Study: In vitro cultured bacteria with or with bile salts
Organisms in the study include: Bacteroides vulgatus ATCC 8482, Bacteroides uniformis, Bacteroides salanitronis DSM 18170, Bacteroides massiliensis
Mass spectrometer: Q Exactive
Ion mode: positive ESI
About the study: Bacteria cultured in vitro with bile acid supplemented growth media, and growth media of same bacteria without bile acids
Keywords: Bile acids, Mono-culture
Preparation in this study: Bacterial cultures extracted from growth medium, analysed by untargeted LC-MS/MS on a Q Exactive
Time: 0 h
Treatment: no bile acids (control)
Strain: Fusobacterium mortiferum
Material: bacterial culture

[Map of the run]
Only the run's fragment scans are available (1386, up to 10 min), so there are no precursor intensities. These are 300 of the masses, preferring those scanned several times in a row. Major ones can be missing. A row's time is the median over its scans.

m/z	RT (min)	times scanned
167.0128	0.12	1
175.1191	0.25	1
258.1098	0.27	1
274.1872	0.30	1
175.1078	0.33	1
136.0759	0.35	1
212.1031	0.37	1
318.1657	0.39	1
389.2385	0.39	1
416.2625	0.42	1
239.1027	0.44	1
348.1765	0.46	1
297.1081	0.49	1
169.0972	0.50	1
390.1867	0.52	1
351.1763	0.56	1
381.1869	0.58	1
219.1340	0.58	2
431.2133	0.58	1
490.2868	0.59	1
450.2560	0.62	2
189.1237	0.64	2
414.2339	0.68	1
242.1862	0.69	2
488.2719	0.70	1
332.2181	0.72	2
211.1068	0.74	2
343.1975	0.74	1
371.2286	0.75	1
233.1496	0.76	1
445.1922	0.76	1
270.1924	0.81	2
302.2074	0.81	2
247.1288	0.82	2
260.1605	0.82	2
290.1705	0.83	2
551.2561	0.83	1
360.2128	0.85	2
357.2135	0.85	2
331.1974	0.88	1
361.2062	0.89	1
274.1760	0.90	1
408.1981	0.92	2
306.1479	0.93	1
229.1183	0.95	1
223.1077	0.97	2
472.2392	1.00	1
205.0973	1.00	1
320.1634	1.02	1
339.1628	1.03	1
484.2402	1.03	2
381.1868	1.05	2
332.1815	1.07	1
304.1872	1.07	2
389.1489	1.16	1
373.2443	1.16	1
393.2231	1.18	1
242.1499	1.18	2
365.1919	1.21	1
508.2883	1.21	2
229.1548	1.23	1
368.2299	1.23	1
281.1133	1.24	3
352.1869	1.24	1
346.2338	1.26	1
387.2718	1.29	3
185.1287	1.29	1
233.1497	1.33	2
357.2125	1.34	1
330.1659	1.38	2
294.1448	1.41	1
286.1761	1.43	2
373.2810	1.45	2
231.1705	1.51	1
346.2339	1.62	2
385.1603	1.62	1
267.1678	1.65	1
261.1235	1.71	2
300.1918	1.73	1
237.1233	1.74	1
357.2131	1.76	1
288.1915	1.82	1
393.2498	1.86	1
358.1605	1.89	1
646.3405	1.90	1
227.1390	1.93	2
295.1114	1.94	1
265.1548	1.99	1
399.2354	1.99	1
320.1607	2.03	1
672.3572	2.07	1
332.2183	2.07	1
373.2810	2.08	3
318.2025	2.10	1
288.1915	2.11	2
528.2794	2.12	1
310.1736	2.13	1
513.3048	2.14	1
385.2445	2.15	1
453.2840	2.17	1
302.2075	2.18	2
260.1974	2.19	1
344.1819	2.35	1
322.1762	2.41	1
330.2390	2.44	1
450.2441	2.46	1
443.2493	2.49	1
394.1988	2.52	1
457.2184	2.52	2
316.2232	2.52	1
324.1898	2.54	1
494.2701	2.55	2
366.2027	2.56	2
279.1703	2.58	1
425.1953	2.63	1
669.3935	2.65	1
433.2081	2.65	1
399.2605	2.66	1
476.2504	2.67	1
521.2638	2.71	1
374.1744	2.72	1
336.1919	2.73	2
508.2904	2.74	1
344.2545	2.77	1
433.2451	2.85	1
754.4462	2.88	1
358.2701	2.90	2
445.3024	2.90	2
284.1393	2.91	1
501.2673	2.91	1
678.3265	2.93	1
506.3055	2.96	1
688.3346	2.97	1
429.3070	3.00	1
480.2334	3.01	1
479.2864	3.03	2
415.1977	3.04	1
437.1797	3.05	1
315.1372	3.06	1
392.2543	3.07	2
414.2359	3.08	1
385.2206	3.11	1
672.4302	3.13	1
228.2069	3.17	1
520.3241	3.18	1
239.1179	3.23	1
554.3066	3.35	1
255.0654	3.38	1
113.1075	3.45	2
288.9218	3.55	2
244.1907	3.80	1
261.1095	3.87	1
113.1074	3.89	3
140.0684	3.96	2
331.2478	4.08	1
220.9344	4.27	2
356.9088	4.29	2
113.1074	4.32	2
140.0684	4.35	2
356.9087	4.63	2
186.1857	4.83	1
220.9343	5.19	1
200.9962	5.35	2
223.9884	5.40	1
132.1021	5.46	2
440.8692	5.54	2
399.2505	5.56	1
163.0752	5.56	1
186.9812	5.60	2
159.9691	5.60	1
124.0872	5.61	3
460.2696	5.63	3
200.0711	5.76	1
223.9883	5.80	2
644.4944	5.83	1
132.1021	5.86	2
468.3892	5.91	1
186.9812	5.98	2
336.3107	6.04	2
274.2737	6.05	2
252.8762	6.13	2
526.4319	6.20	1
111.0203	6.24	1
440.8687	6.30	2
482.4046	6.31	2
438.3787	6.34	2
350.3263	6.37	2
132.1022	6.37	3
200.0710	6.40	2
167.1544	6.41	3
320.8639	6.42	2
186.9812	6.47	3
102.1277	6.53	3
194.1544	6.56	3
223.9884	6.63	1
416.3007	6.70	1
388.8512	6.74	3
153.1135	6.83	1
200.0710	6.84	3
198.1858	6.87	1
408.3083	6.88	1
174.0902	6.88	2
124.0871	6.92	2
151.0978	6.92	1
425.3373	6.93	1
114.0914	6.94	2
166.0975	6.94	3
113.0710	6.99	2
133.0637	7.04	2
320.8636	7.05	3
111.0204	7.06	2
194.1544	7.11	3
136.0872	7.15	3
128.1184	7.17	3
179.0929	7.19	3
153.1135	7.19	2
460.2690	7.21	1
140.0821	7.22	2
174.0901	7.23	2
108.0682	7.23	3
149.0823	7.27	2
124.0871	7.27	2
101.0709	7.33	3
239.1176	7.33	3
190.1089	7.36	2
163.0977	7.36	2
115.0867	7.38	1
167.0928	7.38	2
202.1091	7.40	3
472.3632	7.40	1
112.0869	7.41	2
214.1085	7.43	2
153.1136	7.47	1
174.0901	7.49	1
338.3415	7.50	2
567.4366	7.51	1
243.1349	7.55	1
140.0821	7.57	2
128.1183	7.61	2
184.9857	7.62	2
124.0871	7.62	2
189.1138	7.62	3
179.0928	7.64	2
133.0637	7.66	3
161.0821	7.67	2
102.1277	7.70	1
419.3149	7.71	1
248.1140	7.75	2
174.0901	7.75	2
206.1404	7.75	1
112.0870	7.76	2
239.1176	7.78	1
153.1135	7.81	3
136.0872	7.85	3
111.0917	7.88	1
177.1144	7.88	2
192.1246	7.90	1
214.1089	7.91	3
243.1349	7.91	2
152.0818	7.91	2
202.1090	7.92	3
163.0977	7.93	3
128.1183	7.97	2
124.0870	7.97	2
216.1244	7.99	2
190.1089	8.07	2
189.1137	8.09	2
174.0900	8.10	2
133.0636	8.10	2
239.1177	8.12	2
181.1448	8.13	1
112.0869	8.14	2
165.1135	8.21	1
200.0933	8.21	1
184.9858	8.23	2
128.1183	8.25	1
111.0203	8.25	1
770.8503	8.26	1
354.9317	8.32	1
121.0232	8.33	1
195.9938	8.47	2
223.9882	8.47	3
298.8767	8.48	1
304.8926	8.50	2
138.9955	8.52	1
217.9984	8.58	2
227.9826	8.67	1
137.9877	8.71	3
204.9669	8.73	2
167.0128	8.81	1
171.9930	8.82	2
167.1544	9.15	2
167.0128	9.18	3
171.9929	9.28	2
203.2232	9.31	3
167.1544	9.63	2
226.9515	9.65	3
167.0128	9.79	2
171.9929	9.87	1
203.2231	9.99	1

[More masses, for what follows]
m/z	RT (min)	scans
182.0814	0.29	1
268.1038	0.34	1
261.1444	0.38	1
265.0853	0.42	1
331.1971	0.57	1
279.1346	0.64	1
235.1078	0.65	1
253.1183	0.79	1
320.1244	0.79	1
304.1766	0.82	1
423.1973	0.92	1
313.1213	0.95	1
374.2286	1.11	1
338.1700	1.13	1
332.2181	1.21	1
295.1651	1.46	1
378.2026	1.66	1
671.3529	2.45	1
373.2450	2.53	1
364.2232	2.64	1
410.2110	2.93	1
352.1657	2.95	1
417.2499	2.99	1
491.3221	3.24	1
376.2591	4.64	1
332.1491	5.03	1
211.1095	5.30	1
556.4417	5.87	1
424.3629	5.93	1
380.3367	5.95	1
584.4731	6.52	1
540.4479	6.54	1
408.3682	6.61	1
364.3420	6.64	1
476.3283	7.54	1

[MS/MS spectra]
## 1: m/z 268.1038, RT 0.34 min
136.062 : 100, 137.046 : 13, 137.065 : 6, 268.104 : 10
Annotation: Adenosine, Nc1ncnc2c1ncn2C1OC(CO)C(O)C1O; C10H13N5O4, [M+H]+. No standard was run. Confidence 0.92. Class: Purine nucleosides.
Chance of each structure for C10H13N5O4 [M+H]+: Adenosine, Nc1ncnc2c1ncn2C1OC(CO)C(O)C1O 0.92; other 0.08
Assigned peaks: 136.062: C5H6N5+ protonated adenine; 137.046: C5H5N4O+ loss of C5H9NO3; 268.104: precursor

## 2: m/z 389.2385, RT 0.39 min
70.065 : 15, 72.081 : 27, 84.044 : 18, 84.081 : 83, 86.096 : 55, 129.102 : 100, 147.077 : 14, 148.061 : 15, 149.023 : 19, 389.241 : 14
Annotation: Tentatively glutamylleucyllysine, CC(C)CC(NC(=O)C(N)CCC(=O)O)C(=O)NC(CCCCN)C(=O)O or a related isomer (C17H32N4O6, [M+H]+). Confidence 0.52.
Chance of each structure for C17H32N4O6 [M+H]+: glutamylleucyllysine, CC(C)CC(NC(=O)C(N)CCC(=O)O)C(=O)NC(CCCCN)C(=O)O 0.21; leucylglutamyllysine, CC(C)CC(N)C(=O)NC(CCC(=O)O)C(=O)NC(CCCCN)C(=O)O 0.09; glutamylisoleucyllysine, CCC(C)C(NC(=O)C(N)CCC(=O)O)C(=O)NC(CCCCN)C(=O)O 0.06; IEK, CCC(C)C(N)C(=O)NC(CCC(=O)O)C(=O)NC(CCCCN)C(=O)O 0.04; other 0.60
Assigned peaks: 70.065: C4H8N+; 72.081: C4H10N+; 84.044: C4H6NO+; 84.081: C5H10N+; 86.096: C5H12N+; 129.102: C6H13N2O+; 147.077: C5H11N2O3+; 148.061: C5H10NO4+; 149.023: C8H5O3+; 389.241: precursor

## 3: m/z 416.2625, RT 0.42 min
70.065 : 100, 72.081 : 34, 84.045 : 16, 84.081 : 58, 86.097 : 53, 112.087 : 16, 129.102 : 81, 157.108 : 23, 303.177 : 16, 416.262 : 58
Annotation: Tentatively Ile-Gln-Arg, CCC(C)C(N)C(=O)NC(CCC(N)=O)C(=O)NC(CCCN=C(N)N)C(=O)O or a related isomer (C17H33N7O5, [M+H]+). Confidence 0.51.
Assigned peaks: 70.065: C4H8N+; 72.081: C4H10N+; 84.045: C4H6NO+; 84.081: C5H10N+; 86.097: C5H12N+; 112.087: C5H10N3+; 129.102: C6H13N2O+; 157.108: C6H13N4O+; 303.177: C11H23N6O4+ loss of C6H11NO; 416.262: precursor

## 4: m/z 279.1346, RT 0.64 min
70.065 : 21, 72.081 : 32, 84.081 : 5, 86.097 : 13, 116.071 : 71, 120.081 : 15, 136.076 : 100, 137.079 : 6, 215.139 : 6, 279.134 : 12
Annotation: Neutral formula C14H18N2O4 ([M+H]+); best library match tyrosyl-proline, SMILES NC(Cc1ccc(O)cc1)C(=O)N1CCCC1C(=O)O.
Assigned peaks: 70.065: C4H8N+ pyrrolinium (proline/pyrrolidine immonium); 72.081: C4H10N+; 84.081: C5H10N+ loss of C9H9NO4; 86.097: C5H12N+ loss of C9H7NO4; 116.071: C5H10NO2+ (*N1CCCC1C(=O)O); 120.081: C8H10N+ phenylalanine immonium; 136.076: C8H10NO+ tyrosine immonium; 279.134: precursor

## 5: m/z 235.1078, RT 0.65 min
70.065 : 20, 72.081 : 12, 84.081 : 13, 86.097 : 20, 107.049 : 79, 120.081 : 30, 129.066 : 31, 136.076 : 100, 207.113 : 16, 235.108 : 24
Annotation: Tentatively cyclo(L-Tyr-Ala), CC1NC(=O)C(Cc2ccc(O)cc2)NC1=O or a related isomer (C12H14N2O3, [M+H]+). Confidence 0.65.
Assigned peaks: 70.065: C4H8N+ loss of C8H7NO3; 72.081: C4H10N+ loss of C8H5NO3; 84.081: C5H10N+ loss of C7H5NO3; 107.049: C7H7O+ loss of C5H8N2O2; 120.081: C8H10N+ loss of C4H5NO3; 129.066: C5H9N2O2+ loss of C7H6O; 136.076: C8H10NO+ loss of C4H5NO2; 207.113: C11H15N2O2+ loss of CO; 235.108: precursor

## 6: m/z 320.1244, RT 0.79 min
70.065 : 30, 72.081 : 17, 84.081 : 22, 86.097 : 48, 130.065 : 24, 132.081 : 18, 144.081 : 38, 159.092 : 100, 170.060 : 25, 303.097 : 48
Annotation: [M+H]+ of C15H17N3O5; probably Tryptophyl-Aspartate, NC(Cc1c[nH]c2ccccc12)C(=O)NC(CC(=O)O)C(=O)O or a near isomer. Confidence 0.72. Class: Carboxylic acids and derivatives.
Assigned peaks: 70.065: C4H8N+; 72.081: C4H10N+; 84.081: C5H10N+; 86.097: C5H12N+; 130.065: C9H8N+ loss of C6H10N2O5; 132.081: C9H10N+ loss of C6H8N2O5; 144.081: C10H10N+ loss of C5H8N2O5; 159.092: C10H11N2+ loss of C5H7NO5; 170.060: C11H8NO+ loss of C4H10N2O4; 303.097: C15H15N2O5+ loss of NH3

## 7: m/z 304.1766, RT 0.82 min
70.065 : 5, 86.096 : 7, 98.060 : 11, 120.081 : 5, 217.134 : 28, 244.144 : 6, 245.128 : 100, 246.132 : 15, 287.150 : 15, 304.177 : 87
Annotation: [M+H]+ of C15H21N5O2; probably N=C(N)NCCCC1NC(=O)C(Cc2ccccc2)NC1=O or a near isomer. Confidence 0.76.
Assigned peaks: 70.065: C4H8N+; 86.096: C5H12N+; 98.060: C5H8NO+; 120.081: C8H10N+ loss of C7H12N4O2; 217.134: C13H17N2O+ loss of C2H5N3O; 244.144: C14H18N3O+ loss of CH4N2O; 245.128: C14H17N2O2+ loss of CH5N3; 287.150: C15H19N4O2+ loss of NH3; 304.177: precursor

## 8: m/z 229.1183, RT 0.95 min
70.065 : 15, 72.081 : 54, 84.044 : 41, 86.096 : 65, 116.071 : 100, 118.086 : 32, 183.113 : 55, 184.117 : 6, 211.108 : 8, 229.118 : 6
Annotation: C10H16N2O4, seen as [M+H]+. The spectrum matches Pyroglutamylvaline, CC(C)C(NC(=O)C1CCC(=O)N1)C(=O)O (MSI level 2).
Assigned peaks: 70.065: C4H8N+ pyrrolinium (proline/pyrrolidine immonium); 72.081: C4H10N+ valine immonium; 84.044: C4H6NO+ (*C1CCC(=O)N1); 86.096: C5H12N+ loss of C5H5NO4; 116.071: C5H10NO2+ loss of C5H7NO2; 118.086: C5H12NO2+ loss of C5H5NO2; 183.113: C9H15N2O2+ loss of CH2O2; 211.108: C10H15N2O3+ loss of H2O; 229.118: precursor

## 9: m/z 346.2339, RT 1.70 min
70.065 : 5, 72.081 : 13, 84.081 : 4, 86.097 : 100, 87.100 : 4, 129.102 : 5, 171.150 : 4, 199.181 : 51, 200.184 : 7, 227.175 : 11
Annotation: Tentatively Leu-Leu-Thr, CC(C)CC(N)C(=O)NC(CC(C)C)C(=O)NC(C(=O)O)C(C)O or a related isomer (C16H31N3O5, [M+H]+). Confidence 0.51.
Assigned peaks: 70.065: C4H8N+; 72.081: C4H10N+; 86.097: C5H12N+; 129.102: C6H13N2O+; 199.181: C11H23N2O+ loss of C5H9NO4; 227.175: C12H23N2O2+ loss of C4H9NO3

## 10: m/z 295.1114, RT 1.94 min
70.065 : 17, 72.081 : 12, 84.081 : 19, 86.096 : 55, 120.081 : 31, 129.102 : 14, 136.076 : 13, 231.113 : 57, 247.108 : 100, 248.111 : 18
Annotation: Tentatively CSCCC1NC(=O)C(Cc2ccc(O)cc2)NC1=O or a related isomer (C14H18N2O3S, [M+H]+). Confidence 0.51.
Assigned peaks: 70.065: C4H8N+; 72.081: C4H10N+; 84.081: C5H10N+; 86.096: C5H12N+; 120.081: C8H10N+ loss of C6H9NO3S; 129.102: C6H13N2O+ loss of C8H6O2S; 136.076: C8H10NO+ loss of C6H9NO2S; 231.113: C13H15N2O2+ loss of CH4OS; 247.108: C13H15N2O3+ loss of CH4S

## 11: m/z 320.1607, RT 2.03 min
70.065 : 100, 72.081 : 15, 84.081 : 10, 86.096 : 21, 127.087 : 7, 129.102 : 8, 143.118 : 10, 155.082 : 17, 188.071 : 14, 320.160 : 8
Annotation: Tentatively Pro-Gly-Phe, O=C(CNC(=O)C1CCCN1)NC(Cc1ccccc1)C(=O)O or a related isomer (C16H21N3O4, [M+H]+). Confidence 0.65.
Assigned peaks: 70.065: C4H8N+; 72.081: C4H10N+; 84.081: C5H10N+; 86.096: C5H12N+; 127.087: C6H11N2O+ loss of C10H11NO3; 129.102: C6H13N2O+ loss of C10H9NO3; 143.118: C7H15N2O+ loss of C9H7NO3; 155.082: C7H11N2O2+ loss of C9H11NO2; 188.071: C11H10NO2+ loss of C5H12N2O2; 320.160: precursor

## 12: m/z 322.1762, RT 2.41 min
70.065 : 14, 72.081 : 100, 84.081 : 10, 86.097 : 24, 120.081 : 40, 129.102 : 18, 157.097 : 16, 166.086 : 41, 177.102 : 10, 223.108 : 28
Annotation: Tentatively Val-Gly-Phe, CC(C)C(N)C(=O)NCC(=O)NC(Cc1ccccc1)C(=O)O or a related isomer (C16H23N3O4, [M+H]+). Confidence 0.65. Class: Polypeptides.
Assigned peaks: 70.065: C4H8N+; 72.081: C4H10N+; 84.081: C5H10N+; 86.097: C5H12N+; 120.081: C8H10N+; 129.102: C6H13N2O+ loss of C10H11NO3; 157.097: C7H13N2O2+ loss of C9H11NO2; 166.086: C9H12NO2+ loss of C7H12N2O2; 177.102: C10H13N2O+ loss of C6H11NO3; 223.108: C11H15N2O3+ loss of C5H9NO

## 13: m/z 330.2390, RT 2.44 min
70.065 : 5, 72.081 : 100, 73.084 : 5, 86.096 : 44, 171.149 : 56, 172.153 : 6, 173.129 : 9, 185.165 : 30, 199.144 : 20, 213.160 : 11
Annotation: Tentatively Val-Val-Ile, CCC(C)C(NC(=O)C(NC(=O)C(N)C(C)C)C(C)C)C(=O)O or a related isomer (C16H31N3O4, [M+H]+). Confidence 0.53.
Chance of each structure for C16H31N3O4 [M+H]+: Val-Val-Ile, CCC(C)C(NC(=O)C(NC(=O)C(N)C(C)C)C(C)C)C(=O)O 0.21; Val-Ile-Val, CCC(C)C(NC(=O)C(N)C(C)C)C(=O)NC(C(=O)O)C(C)C 0.13; other 0.66
Assigned peaks: 70.065: C4H8N+; 72.081: C4H10N+; 86.096: C5H12N+; 171.149: C9H19N2O+ loss of C7H13NO3; 173.129: C8H17N2O2+ loss of C8H15NO2; 185.165: C10H21N2O+ loss of C6H11NO3; 199.144: C10H19N2O2+ loss of C6H13NO2; 213.160: C11H21N2O2+ loss of C5H11NO2

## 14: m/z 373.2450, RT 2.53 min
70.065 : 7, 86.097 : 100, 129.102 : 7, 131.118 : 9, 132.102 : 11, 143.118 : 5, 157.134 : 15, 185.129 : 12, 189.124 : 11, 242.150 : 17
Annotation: Tentatively Gln-Leu-Ile, CCC(C)C(NC(=O)C(CC(C)C)NC(=O)C(N)CCC(N)=O)C(=O)O or a related isomer (C17H32N4O5, [M+H]+). Confidence 0.51.
Assigned peaks: 70.065: C4H8N+; 86.097: C5H12N+; 129.102: C6H13N2O+; 131.118: C6H15N2O+; 132.102: C6H14NO2+; 143.118: C7H15N2O+; 157.134: C8H17N2O+; 185.129: C9H17N2O2+ loss of C8H16N2O3; 189.124: C8H17N2O3+ loss of C9H16N2O2; 242.150: C11H20N3O3+ loss of C6H13NO2

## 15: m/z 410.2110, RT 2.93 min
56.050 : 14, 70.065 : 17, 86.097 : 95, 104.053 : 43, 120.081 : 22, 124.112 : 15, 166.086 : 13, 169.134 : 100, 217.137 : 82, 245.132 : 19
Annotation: Tentatively Ile-Met-Phe, CCC(C)C(N)C(=O)NC(CCSC)C(=O)NC(Cc1ccccc1)C(=O)O or a related isomer (C20H31N3O4S, [M+H]+). Confidence 0.52.
Chance of each structure for C20H31N3O4S [M+H]+: Ile-Met-Phe, CCC(C)C(N)C(=O)NC(CCSC)C(=O)NC(Cc1ccccc1)C(=O)O 0.13; Leu-Met-Phe, CSCCC(NC(=O)C(N)CC(C)C)C(=O)NC(Cc1ccccc1)C(=O)O 0.07; other 0.80
Assigned peaks: 56.050: C3H6N+; 70.065: C4H8N+; 86.097: C5H12N+; 104.053: C4H10NS+; 120.081: C8H10N+; 124.112: C8H14N+; 166.086: C9H12NO2+; 169.134: C9H17N2O+; 217.137: C10H21N2OS+ loss of C10H11NO3

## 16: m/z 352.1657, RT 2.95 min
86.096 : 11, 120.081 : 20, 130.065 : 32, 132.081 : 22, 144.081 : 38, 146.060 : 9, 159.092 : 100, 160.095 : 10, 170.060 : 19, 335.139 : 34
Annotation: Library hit: Trp-Phe; C20H21N3O3; [M+H]+; NC(Cc1c[nH]c2ccccc12)C(=O)NC(Cc1ccccc1)C(=O)O.
Assigned peaks: 120.081: C8H10N+ phenylalanine immonium; 130.065: C9H8N+ indolylmethyl (quinolinium); 132.081: C9H10N+ (*Cc1c[nH]c2ccccc12); 144.081: C10H10N+; 146.060: C9H8NO+; 159.092: C10H11N2+ tryptophan immonium; 170.060: C11H8NO+ loss of C9H14N2O2; 335.139: C20H19N2O3+ loss of NH3

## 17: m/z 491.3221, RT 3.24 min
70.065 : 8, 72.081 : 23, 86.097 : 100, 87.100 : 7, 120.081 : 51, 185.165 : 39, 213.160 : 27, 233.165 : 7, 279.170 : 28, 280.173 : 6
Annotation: Tentatively CC(C)CC(N)C(=O)NC(CC(C)C)C(=O)NC(C(=O)NC(Cc1ccccc1)C(=O)O)C(C)C or a related isomer (C26H42N4O5, [M+H]+). Confidence 0.53.
Assigned peaks: 70.065: C4H8N+; 72.081: C4H10N+; 86.097: C5H12N+; 120.081: C8H10N+; 185.165: C10H21N2O+; 213.160: C11H21N2O2+; 233.165: C14H21N2O+; 279.170: C15H23N2O3+

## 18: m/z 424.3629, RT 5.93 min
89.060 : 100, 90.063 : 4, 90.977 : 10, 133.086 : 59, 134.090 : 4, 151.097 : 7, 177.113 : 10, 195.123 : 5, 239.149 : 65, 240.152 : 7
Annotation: [M+NH4]+ of C22H46O6; probably Laureth-5, CCCCCCCCCCCCOCCOCCOCCOCCOCCO or a near isomer. Confidence 0.78.
Chance of each structure for C22H46O6 [M+NH4]+: Laureth-5, CCCCCCCCCCCCOCCOCCOCCOCCOCCO 0.49; CCCCCCCCCCC(C)OCCOCCOCCOCCOCCO 0.17; CCCCCCCCCC(CC)OCCOCCOCCOCCOCCO 0.09; CCCCCCCC(CCCC)OCCOCCOCCOCCOCCO 0.04; other 0.21
Assigned peaks: 151.097: C6H15O4+; 195.123: C8H19O5+; 239.149: C10H23O6+ loss of C12H27N

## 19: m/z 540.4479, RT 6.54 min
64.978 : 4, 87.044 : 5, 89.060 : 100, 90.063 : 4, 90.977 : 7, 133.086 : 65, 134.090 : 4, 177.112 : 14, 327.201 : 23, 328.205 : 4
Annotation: Tentatively CCCCCCCCCCCCCCOCCOCCOCCOCCOCCOCCOCCO or a related isomer (C28H58O8, [M+NH4]+). Confidence 0.59. Class: Organooxygen compounds.
Assigned peaks: 87.044: C4H7O2+; 327.201: C14H31O8+

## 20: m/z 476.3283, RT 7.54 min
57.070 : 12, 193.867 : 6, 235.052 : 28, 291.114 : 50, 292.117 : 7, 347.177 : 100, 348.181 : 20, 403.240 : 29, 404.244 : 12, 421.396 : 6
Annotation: [M+NH4]+ of C28H43O3P; best candidate, uncertain: bis(2,4-ditert-butylphenyl) hydrogen phosphite, CC(C)(C)c1ccc(OP(O)Oc2ccc(C(C)(C)C)cc2C(C)(C)C)c(C(C)(C)C)c1. Confidence 0.58. Class: Benzene and substituted derivatives.
Chance of each structure for C28H43O3P [M+NH4]+: bis(2,4-ditert-butylphenyl) hydrogen phosphite, CC(C)(C)c1ccc(OP(O)Oc2ccc(C(C)(C)C)cc2C(C)(C)C)c(C(C)(C)C)c1 0.58; other 0.42
Assigned peaks: 57.070: C4H9+; 235.052: C12H12O3P+; 291.114: C16H20O3P+ loss of C12H27N; 347.177: C20H28O3P+ loss of C8H19N; 403.240: C24H36O3P+ loss of C4H11N

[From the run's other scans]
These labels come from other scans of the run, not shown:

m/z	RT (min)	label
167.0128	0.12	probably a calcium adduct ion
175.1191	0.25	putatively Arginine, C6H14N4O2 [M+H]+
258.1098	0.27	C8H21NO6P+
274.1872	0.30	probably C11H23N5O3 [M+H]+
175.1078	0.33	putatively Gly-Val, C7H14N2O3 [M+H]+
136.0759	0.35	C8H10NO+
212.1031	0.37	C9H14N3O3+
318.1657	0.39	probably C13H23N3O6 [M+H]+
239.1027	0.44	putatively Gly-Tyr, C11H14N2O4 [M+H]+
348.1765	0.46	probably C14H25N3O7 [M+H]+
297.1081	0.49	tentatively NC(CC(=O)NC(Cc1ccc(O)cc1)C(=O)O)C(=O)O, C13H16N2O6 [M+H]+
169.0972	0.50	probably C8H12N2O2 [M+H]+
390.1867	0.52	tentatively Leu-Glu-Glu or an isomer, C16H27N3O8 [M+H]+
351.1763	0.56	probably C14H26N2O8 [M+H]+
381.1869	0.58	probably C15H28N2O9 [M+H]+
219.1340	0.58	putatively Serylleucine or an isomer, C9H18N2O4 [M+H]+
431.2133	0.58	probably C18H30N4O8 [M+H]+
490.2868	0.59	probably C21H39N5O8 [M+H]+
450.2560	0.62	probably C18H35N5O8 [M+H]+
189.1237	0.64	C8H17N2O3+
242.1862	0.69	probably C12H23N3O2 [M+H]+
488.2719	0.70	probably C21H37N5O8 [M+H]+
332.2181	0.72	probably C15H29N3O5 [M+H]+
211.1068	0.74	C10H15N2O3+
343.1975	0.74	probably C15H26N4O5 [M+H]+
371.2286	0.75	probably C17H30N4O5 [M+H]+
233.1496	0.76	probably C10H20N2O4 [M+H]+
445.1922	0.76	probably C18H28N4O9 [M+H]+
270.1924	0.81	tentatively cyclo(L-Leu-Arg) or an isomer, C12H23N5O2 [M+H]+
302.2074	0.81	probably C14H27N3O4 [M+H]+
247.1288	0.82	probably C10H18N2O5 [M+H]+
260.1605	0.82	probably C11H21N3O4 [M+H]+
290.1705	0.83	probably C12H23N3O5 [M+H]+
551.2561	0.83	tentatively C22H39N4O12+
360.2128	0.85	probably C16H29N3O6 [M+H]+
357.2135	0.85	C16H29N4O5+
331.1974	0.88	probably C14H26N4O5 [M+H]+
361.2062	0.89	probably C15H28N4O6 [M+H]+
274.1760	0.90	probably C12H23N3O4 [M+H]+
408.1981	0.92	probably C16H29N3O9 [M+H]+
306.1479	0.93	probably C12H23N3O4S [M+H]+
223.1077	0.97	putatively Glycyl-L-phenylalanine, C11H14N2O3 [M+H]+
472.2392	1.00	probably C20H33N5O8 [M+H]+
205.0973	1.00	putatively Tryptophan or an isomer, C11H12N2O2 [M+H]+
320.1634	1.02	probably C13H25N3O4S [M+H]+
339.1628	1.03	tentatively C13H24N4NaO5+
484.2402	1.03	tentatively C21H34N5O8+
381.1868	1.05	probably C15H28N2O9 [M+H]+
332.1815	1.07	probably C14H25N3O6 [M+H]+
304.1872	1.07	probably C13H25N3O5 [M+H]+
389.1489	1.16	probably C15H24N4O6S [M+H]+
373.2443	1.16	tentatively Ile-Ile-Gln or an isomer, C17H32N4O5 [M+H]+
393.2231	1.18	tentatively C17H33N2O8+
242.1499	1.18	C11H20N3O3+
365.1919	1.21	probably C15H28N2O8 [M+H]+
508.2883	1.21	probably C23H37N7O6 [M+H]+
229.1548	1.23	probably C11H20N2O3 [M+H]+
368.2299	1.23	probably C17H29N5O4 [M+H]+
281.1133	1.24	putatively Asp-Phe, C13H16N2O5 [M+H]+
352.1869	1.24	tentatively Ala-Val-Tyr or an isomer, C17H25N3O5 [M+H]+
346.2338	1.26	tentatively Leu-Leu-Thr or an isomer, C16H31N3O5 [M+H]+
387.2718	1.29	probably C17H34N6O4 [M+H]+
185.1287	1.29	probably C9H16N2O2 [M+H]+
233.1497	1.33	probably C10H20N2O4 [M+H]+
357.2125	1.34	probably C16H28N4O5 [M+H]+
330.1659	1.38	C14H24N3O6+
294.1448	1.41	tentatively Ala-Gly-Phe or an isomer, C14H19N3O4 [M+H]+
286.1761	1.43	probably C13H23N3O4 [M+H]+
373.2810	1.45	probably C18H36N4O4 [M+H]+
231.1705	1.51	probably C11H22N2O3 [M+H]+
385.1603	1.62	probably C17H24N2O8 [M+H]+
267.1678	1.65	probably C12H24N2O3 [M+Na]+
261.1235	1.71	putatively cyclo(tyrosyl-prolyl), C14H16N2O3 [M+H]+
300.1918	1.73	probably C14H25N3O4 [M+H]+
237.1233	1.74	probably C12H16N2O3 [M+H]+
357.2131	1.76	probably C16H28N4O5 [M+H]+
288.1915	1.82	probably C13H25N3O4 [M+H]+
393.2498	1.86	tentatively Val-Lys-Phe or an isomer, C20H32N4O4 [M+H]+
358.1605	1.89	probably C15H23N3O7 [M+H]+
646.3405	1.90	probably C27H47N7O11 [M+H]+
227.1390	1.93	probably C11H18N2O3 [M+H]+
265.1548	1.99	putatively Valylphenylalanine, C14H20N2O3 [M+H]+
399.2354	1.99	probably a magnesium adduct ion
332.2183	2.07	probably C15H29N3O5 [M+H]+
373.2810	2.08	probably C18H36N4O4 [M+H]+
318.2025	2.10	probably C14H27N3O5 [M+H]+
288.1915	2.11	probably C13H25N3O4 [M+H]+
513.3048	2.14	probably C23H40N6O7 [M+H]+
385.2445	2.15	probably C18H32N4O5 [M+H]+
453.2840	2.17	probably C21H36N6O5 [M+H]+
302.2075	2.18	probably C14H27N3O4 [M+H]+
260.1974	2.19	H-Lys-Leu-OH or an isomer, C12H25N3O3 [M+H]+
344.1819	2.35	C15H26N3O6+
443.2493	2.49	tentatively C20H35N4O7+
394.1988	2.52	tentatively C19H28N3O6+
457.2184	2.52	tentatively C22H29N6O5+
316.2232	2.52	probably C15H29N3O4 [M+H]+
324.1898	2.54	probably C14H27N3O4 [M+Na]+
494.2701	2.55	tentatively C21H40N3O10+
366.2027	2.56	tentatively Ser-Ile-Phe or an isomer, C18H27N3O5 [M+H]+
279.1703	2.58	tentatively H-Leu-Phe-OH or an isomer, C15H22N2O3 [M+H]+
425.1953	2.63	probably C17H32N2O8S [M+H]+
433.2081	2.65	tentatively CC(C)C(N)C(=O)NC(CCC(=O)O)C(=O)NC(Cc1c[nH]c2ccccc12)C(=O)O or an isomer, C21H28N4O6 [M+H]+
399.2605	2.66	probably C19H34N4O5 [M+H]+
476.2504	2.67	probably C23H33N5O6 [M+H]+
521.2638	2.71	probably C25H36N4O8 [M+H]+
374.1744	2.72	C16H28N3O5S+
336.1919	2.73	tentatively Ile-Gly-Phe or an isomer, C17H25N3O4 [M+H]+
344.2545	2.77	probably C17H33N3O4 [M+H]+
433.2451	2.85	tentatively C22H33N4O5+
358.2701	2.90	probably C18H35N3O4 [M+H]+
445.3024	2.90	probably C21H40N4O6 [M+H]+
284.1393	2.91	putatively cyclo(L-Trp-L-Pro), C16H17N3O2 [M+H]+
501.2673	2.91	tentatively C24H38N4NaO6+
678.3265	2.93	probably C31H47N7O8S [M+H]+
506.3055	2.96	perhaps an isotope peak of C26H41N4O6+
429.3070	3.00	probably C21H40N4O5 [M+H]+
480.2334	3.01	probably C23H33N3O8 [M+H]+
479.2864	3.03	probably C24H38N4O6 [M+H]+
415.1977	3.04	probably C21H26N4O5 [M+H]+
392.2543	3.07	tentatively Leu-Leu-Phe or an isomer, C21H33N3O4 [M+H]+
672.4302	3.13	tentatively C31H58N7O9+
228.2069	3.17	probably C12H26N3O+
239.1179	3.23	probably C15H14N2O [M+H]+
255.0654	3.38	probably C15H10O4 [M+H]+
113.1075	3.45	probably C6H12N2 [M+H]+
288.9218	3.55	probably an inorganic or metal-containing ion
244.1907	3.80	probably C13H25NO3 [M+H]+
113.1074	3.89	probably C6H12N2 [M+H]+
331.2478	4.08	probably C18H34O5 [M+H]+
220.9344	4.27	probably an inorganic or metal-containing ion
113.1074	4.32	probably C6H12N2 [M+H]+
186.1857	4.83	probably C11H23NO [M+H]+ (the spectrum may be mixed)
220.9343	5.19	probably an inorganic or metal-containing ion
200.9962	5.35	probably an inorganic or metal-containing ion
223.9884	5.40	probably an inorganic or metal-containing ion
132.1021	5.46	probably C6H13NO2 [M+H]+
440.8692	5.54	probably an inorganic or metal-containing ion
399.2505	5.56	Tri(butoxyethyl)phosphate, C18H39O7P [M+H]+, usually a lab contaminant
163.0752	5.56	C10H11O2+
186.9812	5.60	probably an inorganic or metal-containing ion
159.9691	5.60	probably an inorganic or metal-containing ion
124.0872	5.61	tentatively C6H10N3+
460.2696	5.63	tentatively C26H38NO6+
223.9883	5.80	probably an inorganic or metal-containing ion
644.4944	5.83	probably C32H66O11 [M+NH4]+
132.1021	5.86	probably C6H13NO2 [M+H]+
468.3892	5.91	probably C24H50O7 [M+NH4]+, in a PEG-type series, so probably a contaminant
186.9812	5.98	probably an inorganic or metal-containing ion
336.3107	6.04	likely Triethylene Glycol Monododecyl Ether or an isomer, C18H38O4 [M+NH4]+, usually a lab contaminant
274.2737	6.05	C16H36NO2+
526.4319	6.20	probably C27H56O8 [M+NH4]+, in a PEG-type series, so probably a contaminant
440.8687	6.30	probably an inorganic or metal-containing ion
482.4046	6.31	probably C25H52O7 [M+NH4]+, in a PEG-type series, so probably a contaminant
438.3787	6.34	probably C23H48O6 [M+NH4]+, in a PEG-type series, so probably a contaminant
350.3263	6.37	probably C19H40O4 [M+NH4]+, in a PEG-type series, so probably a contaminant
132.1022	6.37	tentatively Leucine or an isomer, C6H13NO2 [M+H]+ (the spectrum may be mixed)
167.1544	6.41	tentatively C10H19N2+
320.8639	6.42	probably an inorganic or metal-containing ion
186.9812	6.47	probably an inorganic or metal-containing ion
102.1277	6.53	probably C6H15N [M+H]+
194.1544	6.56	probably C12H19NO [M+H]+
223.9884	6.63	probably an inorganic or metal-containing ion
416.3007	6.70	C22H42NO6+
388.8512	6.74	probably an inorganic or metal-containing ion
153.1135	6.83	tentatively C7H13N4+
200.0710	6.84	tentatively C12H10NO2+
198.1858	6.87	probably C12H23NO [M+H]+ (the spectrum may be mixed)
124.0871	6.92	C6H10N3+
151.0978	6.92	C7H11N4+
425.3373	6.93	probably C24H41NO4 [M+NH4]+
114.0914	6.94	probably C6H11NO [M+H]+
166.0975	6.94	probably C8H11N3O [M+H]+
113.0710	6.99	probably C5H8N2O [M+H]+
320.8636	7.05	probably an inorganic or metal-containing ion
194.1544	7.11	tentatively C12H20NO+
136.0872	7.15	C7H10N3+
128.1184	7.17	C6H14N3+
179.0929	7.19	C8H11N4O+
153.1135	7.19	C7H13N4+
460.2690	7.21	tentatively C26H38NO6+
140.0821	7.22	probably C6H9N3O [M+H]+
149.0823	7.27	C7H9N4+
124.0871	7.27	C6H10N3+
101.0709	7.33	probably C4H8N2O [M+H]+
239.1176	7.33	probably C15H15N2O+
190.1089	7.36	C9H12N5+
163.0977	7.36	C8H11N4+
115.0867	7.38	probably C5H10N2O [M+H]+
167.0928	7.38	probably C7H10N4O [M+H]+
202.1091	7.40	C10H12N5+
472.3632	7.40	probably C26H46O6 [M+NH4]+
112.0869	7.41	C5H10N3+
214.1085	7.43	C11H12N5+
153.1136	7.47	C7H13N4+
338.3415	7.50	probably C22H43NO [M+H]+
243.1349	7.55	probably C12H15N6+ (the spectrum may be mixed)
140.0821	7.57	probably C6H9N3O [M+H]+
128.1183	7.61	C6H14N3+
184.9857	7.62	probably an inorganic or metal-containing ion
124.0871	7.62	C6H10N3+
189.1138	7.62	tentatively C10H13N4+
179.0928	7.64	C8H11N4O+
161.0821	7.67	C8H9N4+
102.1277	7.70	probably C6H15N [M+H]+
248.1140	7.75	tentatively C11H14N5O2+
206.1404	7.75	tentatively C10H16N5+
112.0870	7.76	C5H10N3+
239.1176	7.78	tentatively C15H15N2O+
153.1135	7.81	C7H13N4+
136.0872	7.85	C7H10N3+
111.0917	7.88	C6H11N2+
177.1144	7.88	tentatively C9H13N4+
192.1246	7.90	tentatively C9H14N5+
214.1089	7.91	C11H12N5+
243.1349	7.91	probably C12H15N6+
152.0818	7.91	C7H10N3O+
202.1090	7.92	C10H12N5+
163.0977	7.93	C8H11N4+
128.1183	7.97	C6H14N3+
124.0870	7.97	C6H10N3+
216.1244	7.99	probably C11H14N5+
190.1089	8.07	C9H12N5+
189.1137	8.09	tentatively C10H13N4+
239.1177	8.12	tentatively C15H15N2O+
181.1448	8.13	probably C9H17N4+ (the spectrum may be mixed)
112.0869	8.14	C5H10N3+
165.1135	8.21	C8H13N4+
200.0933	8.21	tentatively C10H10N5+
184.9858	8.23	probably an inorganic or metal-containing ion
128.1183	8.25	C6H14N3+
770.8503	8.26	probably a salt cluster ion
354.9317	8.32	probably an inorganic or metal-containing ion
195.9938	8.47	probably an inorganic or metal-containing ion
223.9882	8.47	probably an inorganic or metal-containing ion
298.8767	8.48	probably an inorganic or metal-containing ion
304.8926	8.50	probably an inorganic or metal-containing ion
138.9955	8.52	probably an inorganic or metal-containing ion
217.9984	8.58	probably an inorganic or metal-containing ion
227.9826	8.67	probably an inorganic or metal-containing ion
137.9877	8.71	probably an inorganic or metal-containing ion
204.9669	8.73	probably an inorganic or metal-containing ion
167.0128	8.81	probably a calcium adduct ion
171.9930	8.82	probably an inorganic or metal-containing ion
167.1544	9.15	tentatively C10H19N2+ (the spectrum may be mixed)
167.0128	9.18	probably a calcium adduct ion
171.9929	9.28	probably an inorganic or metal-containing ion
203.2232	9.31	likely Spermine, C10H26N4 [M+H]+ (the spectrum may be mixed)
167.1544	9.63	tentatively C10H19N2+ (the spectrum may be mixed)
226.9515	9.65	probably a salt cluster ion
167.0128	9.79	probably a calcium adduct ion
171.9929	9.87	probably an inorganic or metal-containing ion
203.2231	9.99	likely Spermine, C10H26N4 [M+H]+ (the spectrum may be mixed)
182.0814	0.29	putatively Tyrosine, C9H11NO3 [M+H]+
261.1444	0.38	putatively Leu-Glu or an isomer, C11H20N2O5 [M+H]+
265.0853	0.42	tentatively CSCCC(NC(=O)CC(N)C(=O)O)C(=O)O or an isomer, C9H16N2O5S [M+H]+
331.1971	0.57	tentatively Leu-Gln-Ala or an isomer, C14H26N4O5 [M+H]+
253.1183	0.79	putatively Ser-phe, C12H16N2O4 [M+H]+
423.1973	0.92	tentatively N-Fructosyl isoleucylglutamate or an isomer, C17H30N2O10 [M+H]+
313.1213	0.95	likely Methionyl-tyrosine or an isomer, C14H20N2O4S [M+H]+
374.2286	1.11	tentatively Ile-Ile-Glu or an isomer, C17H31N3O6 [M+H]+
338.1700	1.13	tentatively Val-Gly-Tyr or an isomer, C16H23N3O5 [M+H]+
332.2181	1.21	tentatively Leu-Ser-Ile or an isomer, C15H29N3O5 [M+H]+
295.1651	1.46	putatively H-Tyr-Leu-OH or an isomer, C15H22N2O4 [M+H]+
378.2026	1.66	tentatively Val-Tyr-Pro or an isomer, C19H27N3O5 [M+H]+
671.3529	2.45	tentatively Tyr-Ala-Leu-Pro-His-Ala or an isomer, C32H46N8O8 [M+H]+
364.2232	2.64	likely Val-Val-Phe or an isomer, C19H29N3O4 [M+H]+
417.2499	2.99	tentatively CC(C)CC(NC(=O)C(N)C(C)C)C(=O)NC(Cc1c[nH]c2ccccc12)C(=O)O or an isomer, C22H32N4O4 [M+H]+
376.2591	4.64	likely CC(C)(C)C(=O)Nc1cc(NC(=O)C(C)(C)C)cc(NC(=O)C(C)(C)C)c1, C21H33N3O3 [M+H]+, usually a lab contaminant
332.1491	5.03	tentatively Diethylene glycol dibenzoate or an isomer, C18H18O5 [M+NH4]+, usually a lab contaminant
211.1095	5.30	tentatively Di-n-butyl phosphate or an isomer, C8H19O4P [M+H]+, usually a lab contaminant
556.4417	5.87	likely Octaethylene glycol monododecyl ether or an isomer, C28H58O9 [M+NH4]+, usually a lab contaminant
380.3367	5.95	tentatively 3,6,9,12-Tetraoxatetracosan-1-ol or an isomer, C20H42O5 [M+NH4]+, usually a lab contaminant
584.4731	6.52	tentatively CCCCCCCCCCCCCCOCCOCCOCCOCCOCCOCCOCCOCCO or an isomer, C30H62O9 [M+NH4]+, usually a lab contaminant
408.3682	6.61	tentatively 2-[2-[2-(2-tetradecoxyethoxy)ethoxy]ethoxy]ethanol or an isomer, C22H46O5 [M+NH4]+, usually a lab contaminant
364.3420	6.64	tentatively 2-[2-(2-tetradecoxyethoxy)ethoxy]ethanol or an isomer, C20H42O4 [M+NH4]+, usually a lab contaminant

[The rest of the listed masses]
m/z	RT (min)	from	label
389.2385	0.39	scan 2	tentatively glutamylleucyllysine or an isomer, C17H32N4O6 [M+H]+
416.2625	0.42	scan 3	tentatively Ile-Gln-Arg or an isomer, C17H33N7O5 [M+H]+
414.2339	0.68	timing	probably [M+H-2H2O]+ of the molecule that gives 450.2560 (C18H35N5O8)
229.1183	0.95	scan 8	putatively Pyroglutamylvaline, C10H16N2O4 [M+H]+
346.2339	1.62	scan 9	tentatively Leu-Leu-Thr or an isomer, C16H31N3O5 [M+H]+
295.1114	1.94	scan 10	tentatively CSCCC1NC(=O)C(Cc2ccc(O)cc2)NC1=O or an isomer, C14H18N2O3S [M+H]+
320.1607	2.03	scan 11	tentatively Pro-Gly-Phe or an isomer, C16H21N3O4 [M+H]+
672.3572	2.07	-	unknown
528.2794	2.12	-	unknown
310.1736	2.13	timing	probably [M+Na]+ of the molecule that gives 288.1915 (C13H25N3O4)
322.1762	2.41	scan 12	tentatively Val-Gly-Phe or an isomer, C16H23N3O4 [M+H]+
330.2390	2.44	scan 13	tentatively Val-Val-Ile or an isomer, C16H31N3O4 [M+H]+
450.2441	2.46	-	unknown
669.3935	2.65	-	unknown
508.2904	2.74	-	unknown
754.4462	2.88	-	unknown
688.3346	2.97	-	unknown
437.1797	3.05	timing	probably [M+Na]+ of the molecule that gives 415.1977 (C21H26N4O5)
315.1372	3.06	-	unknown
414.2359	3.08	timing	probably [M+Na]+ of the molecule that gives 392.2543 (tentatively Leu-Leu-Phe or an isomer)
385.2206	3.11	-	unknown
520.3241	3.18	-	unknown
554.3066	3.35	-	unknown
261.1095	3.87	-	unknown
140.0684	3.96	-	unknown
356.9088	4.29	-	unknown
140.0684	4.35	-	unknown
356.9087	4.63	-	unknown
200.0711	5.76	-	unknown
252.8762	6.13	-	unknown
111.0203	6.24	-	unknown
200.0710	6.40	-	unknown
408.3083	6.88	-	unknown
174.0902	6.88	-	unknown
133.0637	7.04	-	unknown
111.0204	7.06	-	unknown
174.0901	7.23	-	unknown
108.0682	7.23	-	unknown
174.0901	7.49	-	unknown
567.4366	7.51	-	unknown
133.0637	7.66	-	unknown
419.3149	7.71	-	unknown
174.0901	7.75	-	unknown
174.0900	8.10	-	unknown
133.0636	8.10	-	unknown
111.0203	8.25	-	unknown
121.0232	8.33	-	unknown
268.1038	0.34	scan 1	Adenosine, C10H13N5O4 [M+H]+
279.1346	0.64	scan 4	putatively tyrosyl-proline, C14H18N2O4 [M+H]+
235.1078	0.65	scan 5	tentatively cyclo(L-Tyr-Ala) or an isomer, C12H14N2O3 [M+H]+
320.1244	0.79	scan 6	likely Tryptophyl-Aspartate or an isomer, C15H17N3O5 [M+H]+
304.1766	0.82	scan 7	likely N=C(N)NCCCC1NC(=O)C(Cc2ccccc2)NC1=O or an isomer, C15H21N5O2 [M+H]+
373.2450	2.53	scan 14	tentatively Gln-Leu-Ile or an isomer, C17H32N4O5 [M+H]+
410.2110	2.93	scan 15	tentatively Ile-Met-Phe or an isomer, C20H31N3O4S [M+H]+
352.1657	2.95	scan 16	putatively Trp-Phe, C20H21N3O3 [M+H]+
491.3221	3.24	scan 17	tentatively CC(C)CC(N)C(=O)NC(CC(C)C)C(=O)NC(C(=O)NC(Cc1ccccc1)C(=O)O)C(C)C or an isomer, C26H42N4O5 [M+H]+
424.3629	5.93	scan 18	likely Laureth-5 or an isomer, C22H46O6 [M+NH4]+, usually a lab contaminant
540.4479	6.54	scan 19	tentatively CCCCCCCCCCCCCCOCCOCCOCCOCCOCCOCCOCCO or an isomer, C28H58O8 [M+NH4]+, usually a lab contaminant
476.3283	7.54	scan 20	tentatively bis(2,4-ditert-butylphenyl) hydrogen phosphite, C28H43O3P [M+NH4]+, usually a lab contaminant

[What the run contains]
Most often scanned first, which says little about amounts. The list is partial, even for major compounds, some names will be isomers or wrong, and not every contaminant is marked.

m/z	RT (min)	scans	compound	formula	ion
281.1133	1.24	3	putatively Asp-Phe	C13H16N2O5	[M+H]+
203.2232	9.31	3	likely Spermine (the spectrum may be mixed)	C10H26N4	[M+H]+
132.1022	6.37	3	tentatively Leucine or an isomer (the spectrum may be mixed)	C6H13NO2	[M+H]+
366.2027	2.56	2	tentatively Ser-Ile-Phe or an isomer	C18H27N3O5	[M+H]+
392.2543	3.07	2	tentatively Leu-Leu-Phe or an isomer	C21H33N3O4	[M+H]+
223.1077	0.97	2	putatively Glycyl-L-phenylalanine	C11H14N2O3	[M+H]+
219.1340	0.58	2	putatively Serylleucine or an isomer	C9H18N2O4	[M+H]+
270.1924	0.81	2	tentatively cyclo(L-Leu-Arg) or an isomer	C12H23N5O2	[M+H]+
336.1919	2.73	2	tentatively Ile-Gly-Phe or an isomer	C17H25N3O4	[M+H]+
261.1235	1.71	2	putatively cyclo(tyrosyl-prolyl)	C14H16N2O3	[M+H]+
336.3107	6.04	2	likely Triethylene Glycol Monododecyl Ether or an isomer, usually a lab contaminant	C18H38O4	[M+NH4]+
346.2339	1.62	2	tentatively Leu-Leu-Thr or an isomer	C16H31N3O5	[M+H]+
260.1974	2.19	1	H-Lys-Leu-OH or an isomer	C12H25N3O3	[M+H]+
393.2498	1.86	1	tentatively Val-Lys-Phe or an isomer	C20H32N4O4	[M+H]+
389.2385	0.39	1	tentatively glutamylleucyllysine or an isomer	C17H32N4O6	[M+H]+
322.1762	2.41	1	tentatively Val-Gly-Phe or an isomer	C16H23N3O4	[M+H]+
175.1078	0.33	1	putatively Gly-Val	C7H14N2O3	[M+H]+
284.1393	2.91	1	putatively cyclo(L-Trp-L-Pro)	C16H17N3O2	[M+H]+
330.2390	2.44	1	tentatively Val-Val-Ile or an isomer	C16H31N3O4	[M+H]+
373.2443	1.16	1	tentatively Ile-Ile-Gln or an isomer	C17H32N4O5	[M+H]+
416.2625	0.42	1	tentatively Ile-Gln-Arg or an isomer	C17H33N7O5	[M+H]+
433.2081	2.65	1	tentatively CC(C)C(N)C(=O)NC(CCC(=O)O)C(=O)NC(Cc1c[nH]c2ccccc12)C(=O)O or an isomer	C21H28N4O6	[M+H]+
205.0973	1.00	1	putatively Tryptophan or an isomer	C11H12N2O2	[M+H]+
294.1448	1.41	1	tentatively Ala-Gly-Phe or an isomer	C14H19N3O4	[M+H]+
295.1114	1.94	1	tentatively CSCCC1NC(=O)C(Cc2ccc(O)cc2)NC1=O or an isomer	C14H18N2O3S	[M+H]+
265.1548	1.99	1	putatively Valylphenylalanine	C14H20N2O3	[M+H]+
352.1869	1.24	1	tentatively Ala-Val-Tyr or an isomer	C17H25N3O5	[M+H]+
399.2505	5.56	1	Tri(butoxyethyl)phosphate, usually a lab contaminant	C18H39O7P	[M+H]+
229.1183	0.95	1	putatively Pyroglutamylvaline	C10H16N2O4	[M+H]+
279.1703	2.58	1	tentatively H-Leu-Phe-OH or an isomer	C15H22N2O3	[M+H]+
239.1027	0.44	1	putatively Gly-Tyr	C11H14N2O4	[M+H]+
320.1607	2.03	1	tentatively Pro-Gly-Phe or an isomer	C16H21N3O4	[M+H]+
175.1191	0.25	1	putatively Arginine	C6H14N4O2	[M+H]+
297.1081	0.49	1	tentatively NC(CC(=O)NC(Cc1ccc(O)cc1)C(=O)O)C(=O)O	C13H16N2O6	[M+H]+
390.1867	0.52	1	tentatively Leu-Glu-Glu or an isomer	C16H27N3O8	[M+H]+
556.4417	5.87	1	likely Octaethylene glycol monododecyl ether or an isomer, usually a lab contaminant	C28H58O9	[M+NH4]+
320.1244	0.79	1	likely Tryptophyl-Aspartate or an isomer	C15H17N3O5	[M+H]+
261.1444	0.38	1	putatively Leu-Glu or an isomer	C11H20N2O5	[M+H]+
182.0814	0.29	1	putatively Tyrosine	C9H11NO3	[M+H]+
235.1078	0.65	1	tentatively cyclo(L-Tyr-Ala) or an isomer	C12H14N2O3	[M+H]+
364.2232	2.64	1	likely Val-Val-Phe or an isomer	C19H29N3O4	[M+H]+
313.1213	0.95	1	likely Methionyl-tyrosine or an isomer	C14H20N2O4S	[M+H]+
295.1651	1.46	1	putatively H-Tyr-Leu-OH or an isomer	C15H22N2O4	[M+H]+
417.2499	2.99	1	tentatively CC(C)CC(NC(=O)C(N)C(C)C)C(=O)NC(Cc1c[nH]c2ccccc12)C(=O)O or an isomer	C22H32N4O4	[M+H]+
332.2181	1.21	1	tentatively Leu-Ser-Ile or an isomer	C15H29N3O5	[M+H]+
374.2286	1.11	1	tentatively Ile-Ile-Glu or an isomer	C17H31N3O6	[M+H]+
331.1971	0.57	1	tentatively Leu-Gln-Ala or an isomer	C14H26N4O5	[M+H]+
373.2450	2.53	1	tentatively Gln-Leu-Ile or an isomer	C17H32N4O5	[M+H]+
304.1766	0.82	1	likely N=C(N)NCCCC1NC(=O)C(Cc2ccccc2)NC1=O or an isomer	C15H21N5O2	[M+H]+
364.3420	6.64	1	tentatively 2-[2-(2-tetradecoxyethoxy)ethoxy]ethanol or an isomer, usually a lab contaminant	C20H42O4	[M+NH4]+
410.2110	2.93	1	tentatively Ile-Met-Phe or an isomer	C20H31N3O4S	[M+H]+
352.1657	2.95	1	putatively Trp-Phe	C20H21N3O3	[M+H]+
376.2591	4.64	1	likely CC(C)(C)C(=O)Nc1cc(NC(=O)C(C)(C)C)cc(NC(=O)C(C)(C)C)c1, usually a lab contaminant	C21H33N3O3	[M+H]+
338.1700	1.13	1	tentatively Val-Gly-Tyr or an isomer	C16H23N3O5	[M+H]+
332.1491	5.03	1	tentatively Diethylene glycol dibenzoate or an isomer, usually a lab contaminant	C18H18O5	[M+NH4]+
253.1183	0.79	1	putatively Ser-phe	C12H16N2O4	[M+H]+
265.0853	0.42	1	tentatively CSCCC(NC(=O)CC(N)C(=O)O)C(=O)O or an isomer	C9H16N2O5S	[M+H]+
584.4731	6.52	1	tentatively CCCCCCCCCCCCCCOCCOCCOCCOCCOCCOCCOCCOCCO or an isomer, usually a lab contaminant	C30H62O9	[M+NH4]+
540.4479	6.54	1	tentatively CCCCCCCCCCCCCCOCCOCCOCCOCCOCCOCCOCCO or an isomer, usually a lab contaminant	C28H58O8	[M+NH4]+
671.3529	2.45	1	tentatively Tyr-Ala-Leu-Pro-His-Ala or an isomer	C32H46N8O8	[M+H]+
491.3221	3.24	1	tentatively CC(C)CC(N)C(=O)NC(CC(C)C)C(=O)NC(C(=O)NC(Cc1ccccc1)C(=O)O)C(C)C or an isomer	C26H42N4O5	[M+H]+
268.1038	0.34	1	Adenosine	C10H13N5O4	[M+H]+
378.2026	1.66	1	tentatively Val-Tyr-Pro or an isomer	C19H27N3O5	[M+H]+
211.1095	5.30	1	tentatively Di-n-butyl phosphate or an isomer, usually a lab contaminant	C8H19O4P	[M+H]+
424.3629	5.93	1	likely Laureth-5 or an isomer, usually a lab contaminant	C22H46O6	[M+NH4]+
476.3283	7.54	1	tentatively bis(2,4-ditert-butylphenyl) hydrogen phosphite, usually a lab contaminant	C28H43O3P	[M+NH4]+
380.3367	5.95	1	tentatively 3,6,9,12-Tetraoxatetracosan-1-ol or an isomer, usually a lab contaminant	C20H42O5	[M+NH4]+
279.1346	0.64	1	putatively tyrosyl-proline	C14H18N2O4	[M+H]+
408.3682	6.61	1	tentatively 2-[2-[2-(2-tetradecoxyethoxy)ethoxy]ethoxy]ethanol or an isomer, usually a lab contaminant	C22H46O5	[M+NH4]+
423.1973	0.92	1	tentatively N-Fructosyl isoleucylglutamate or an isomer	C17H30N2O10	[M+H]+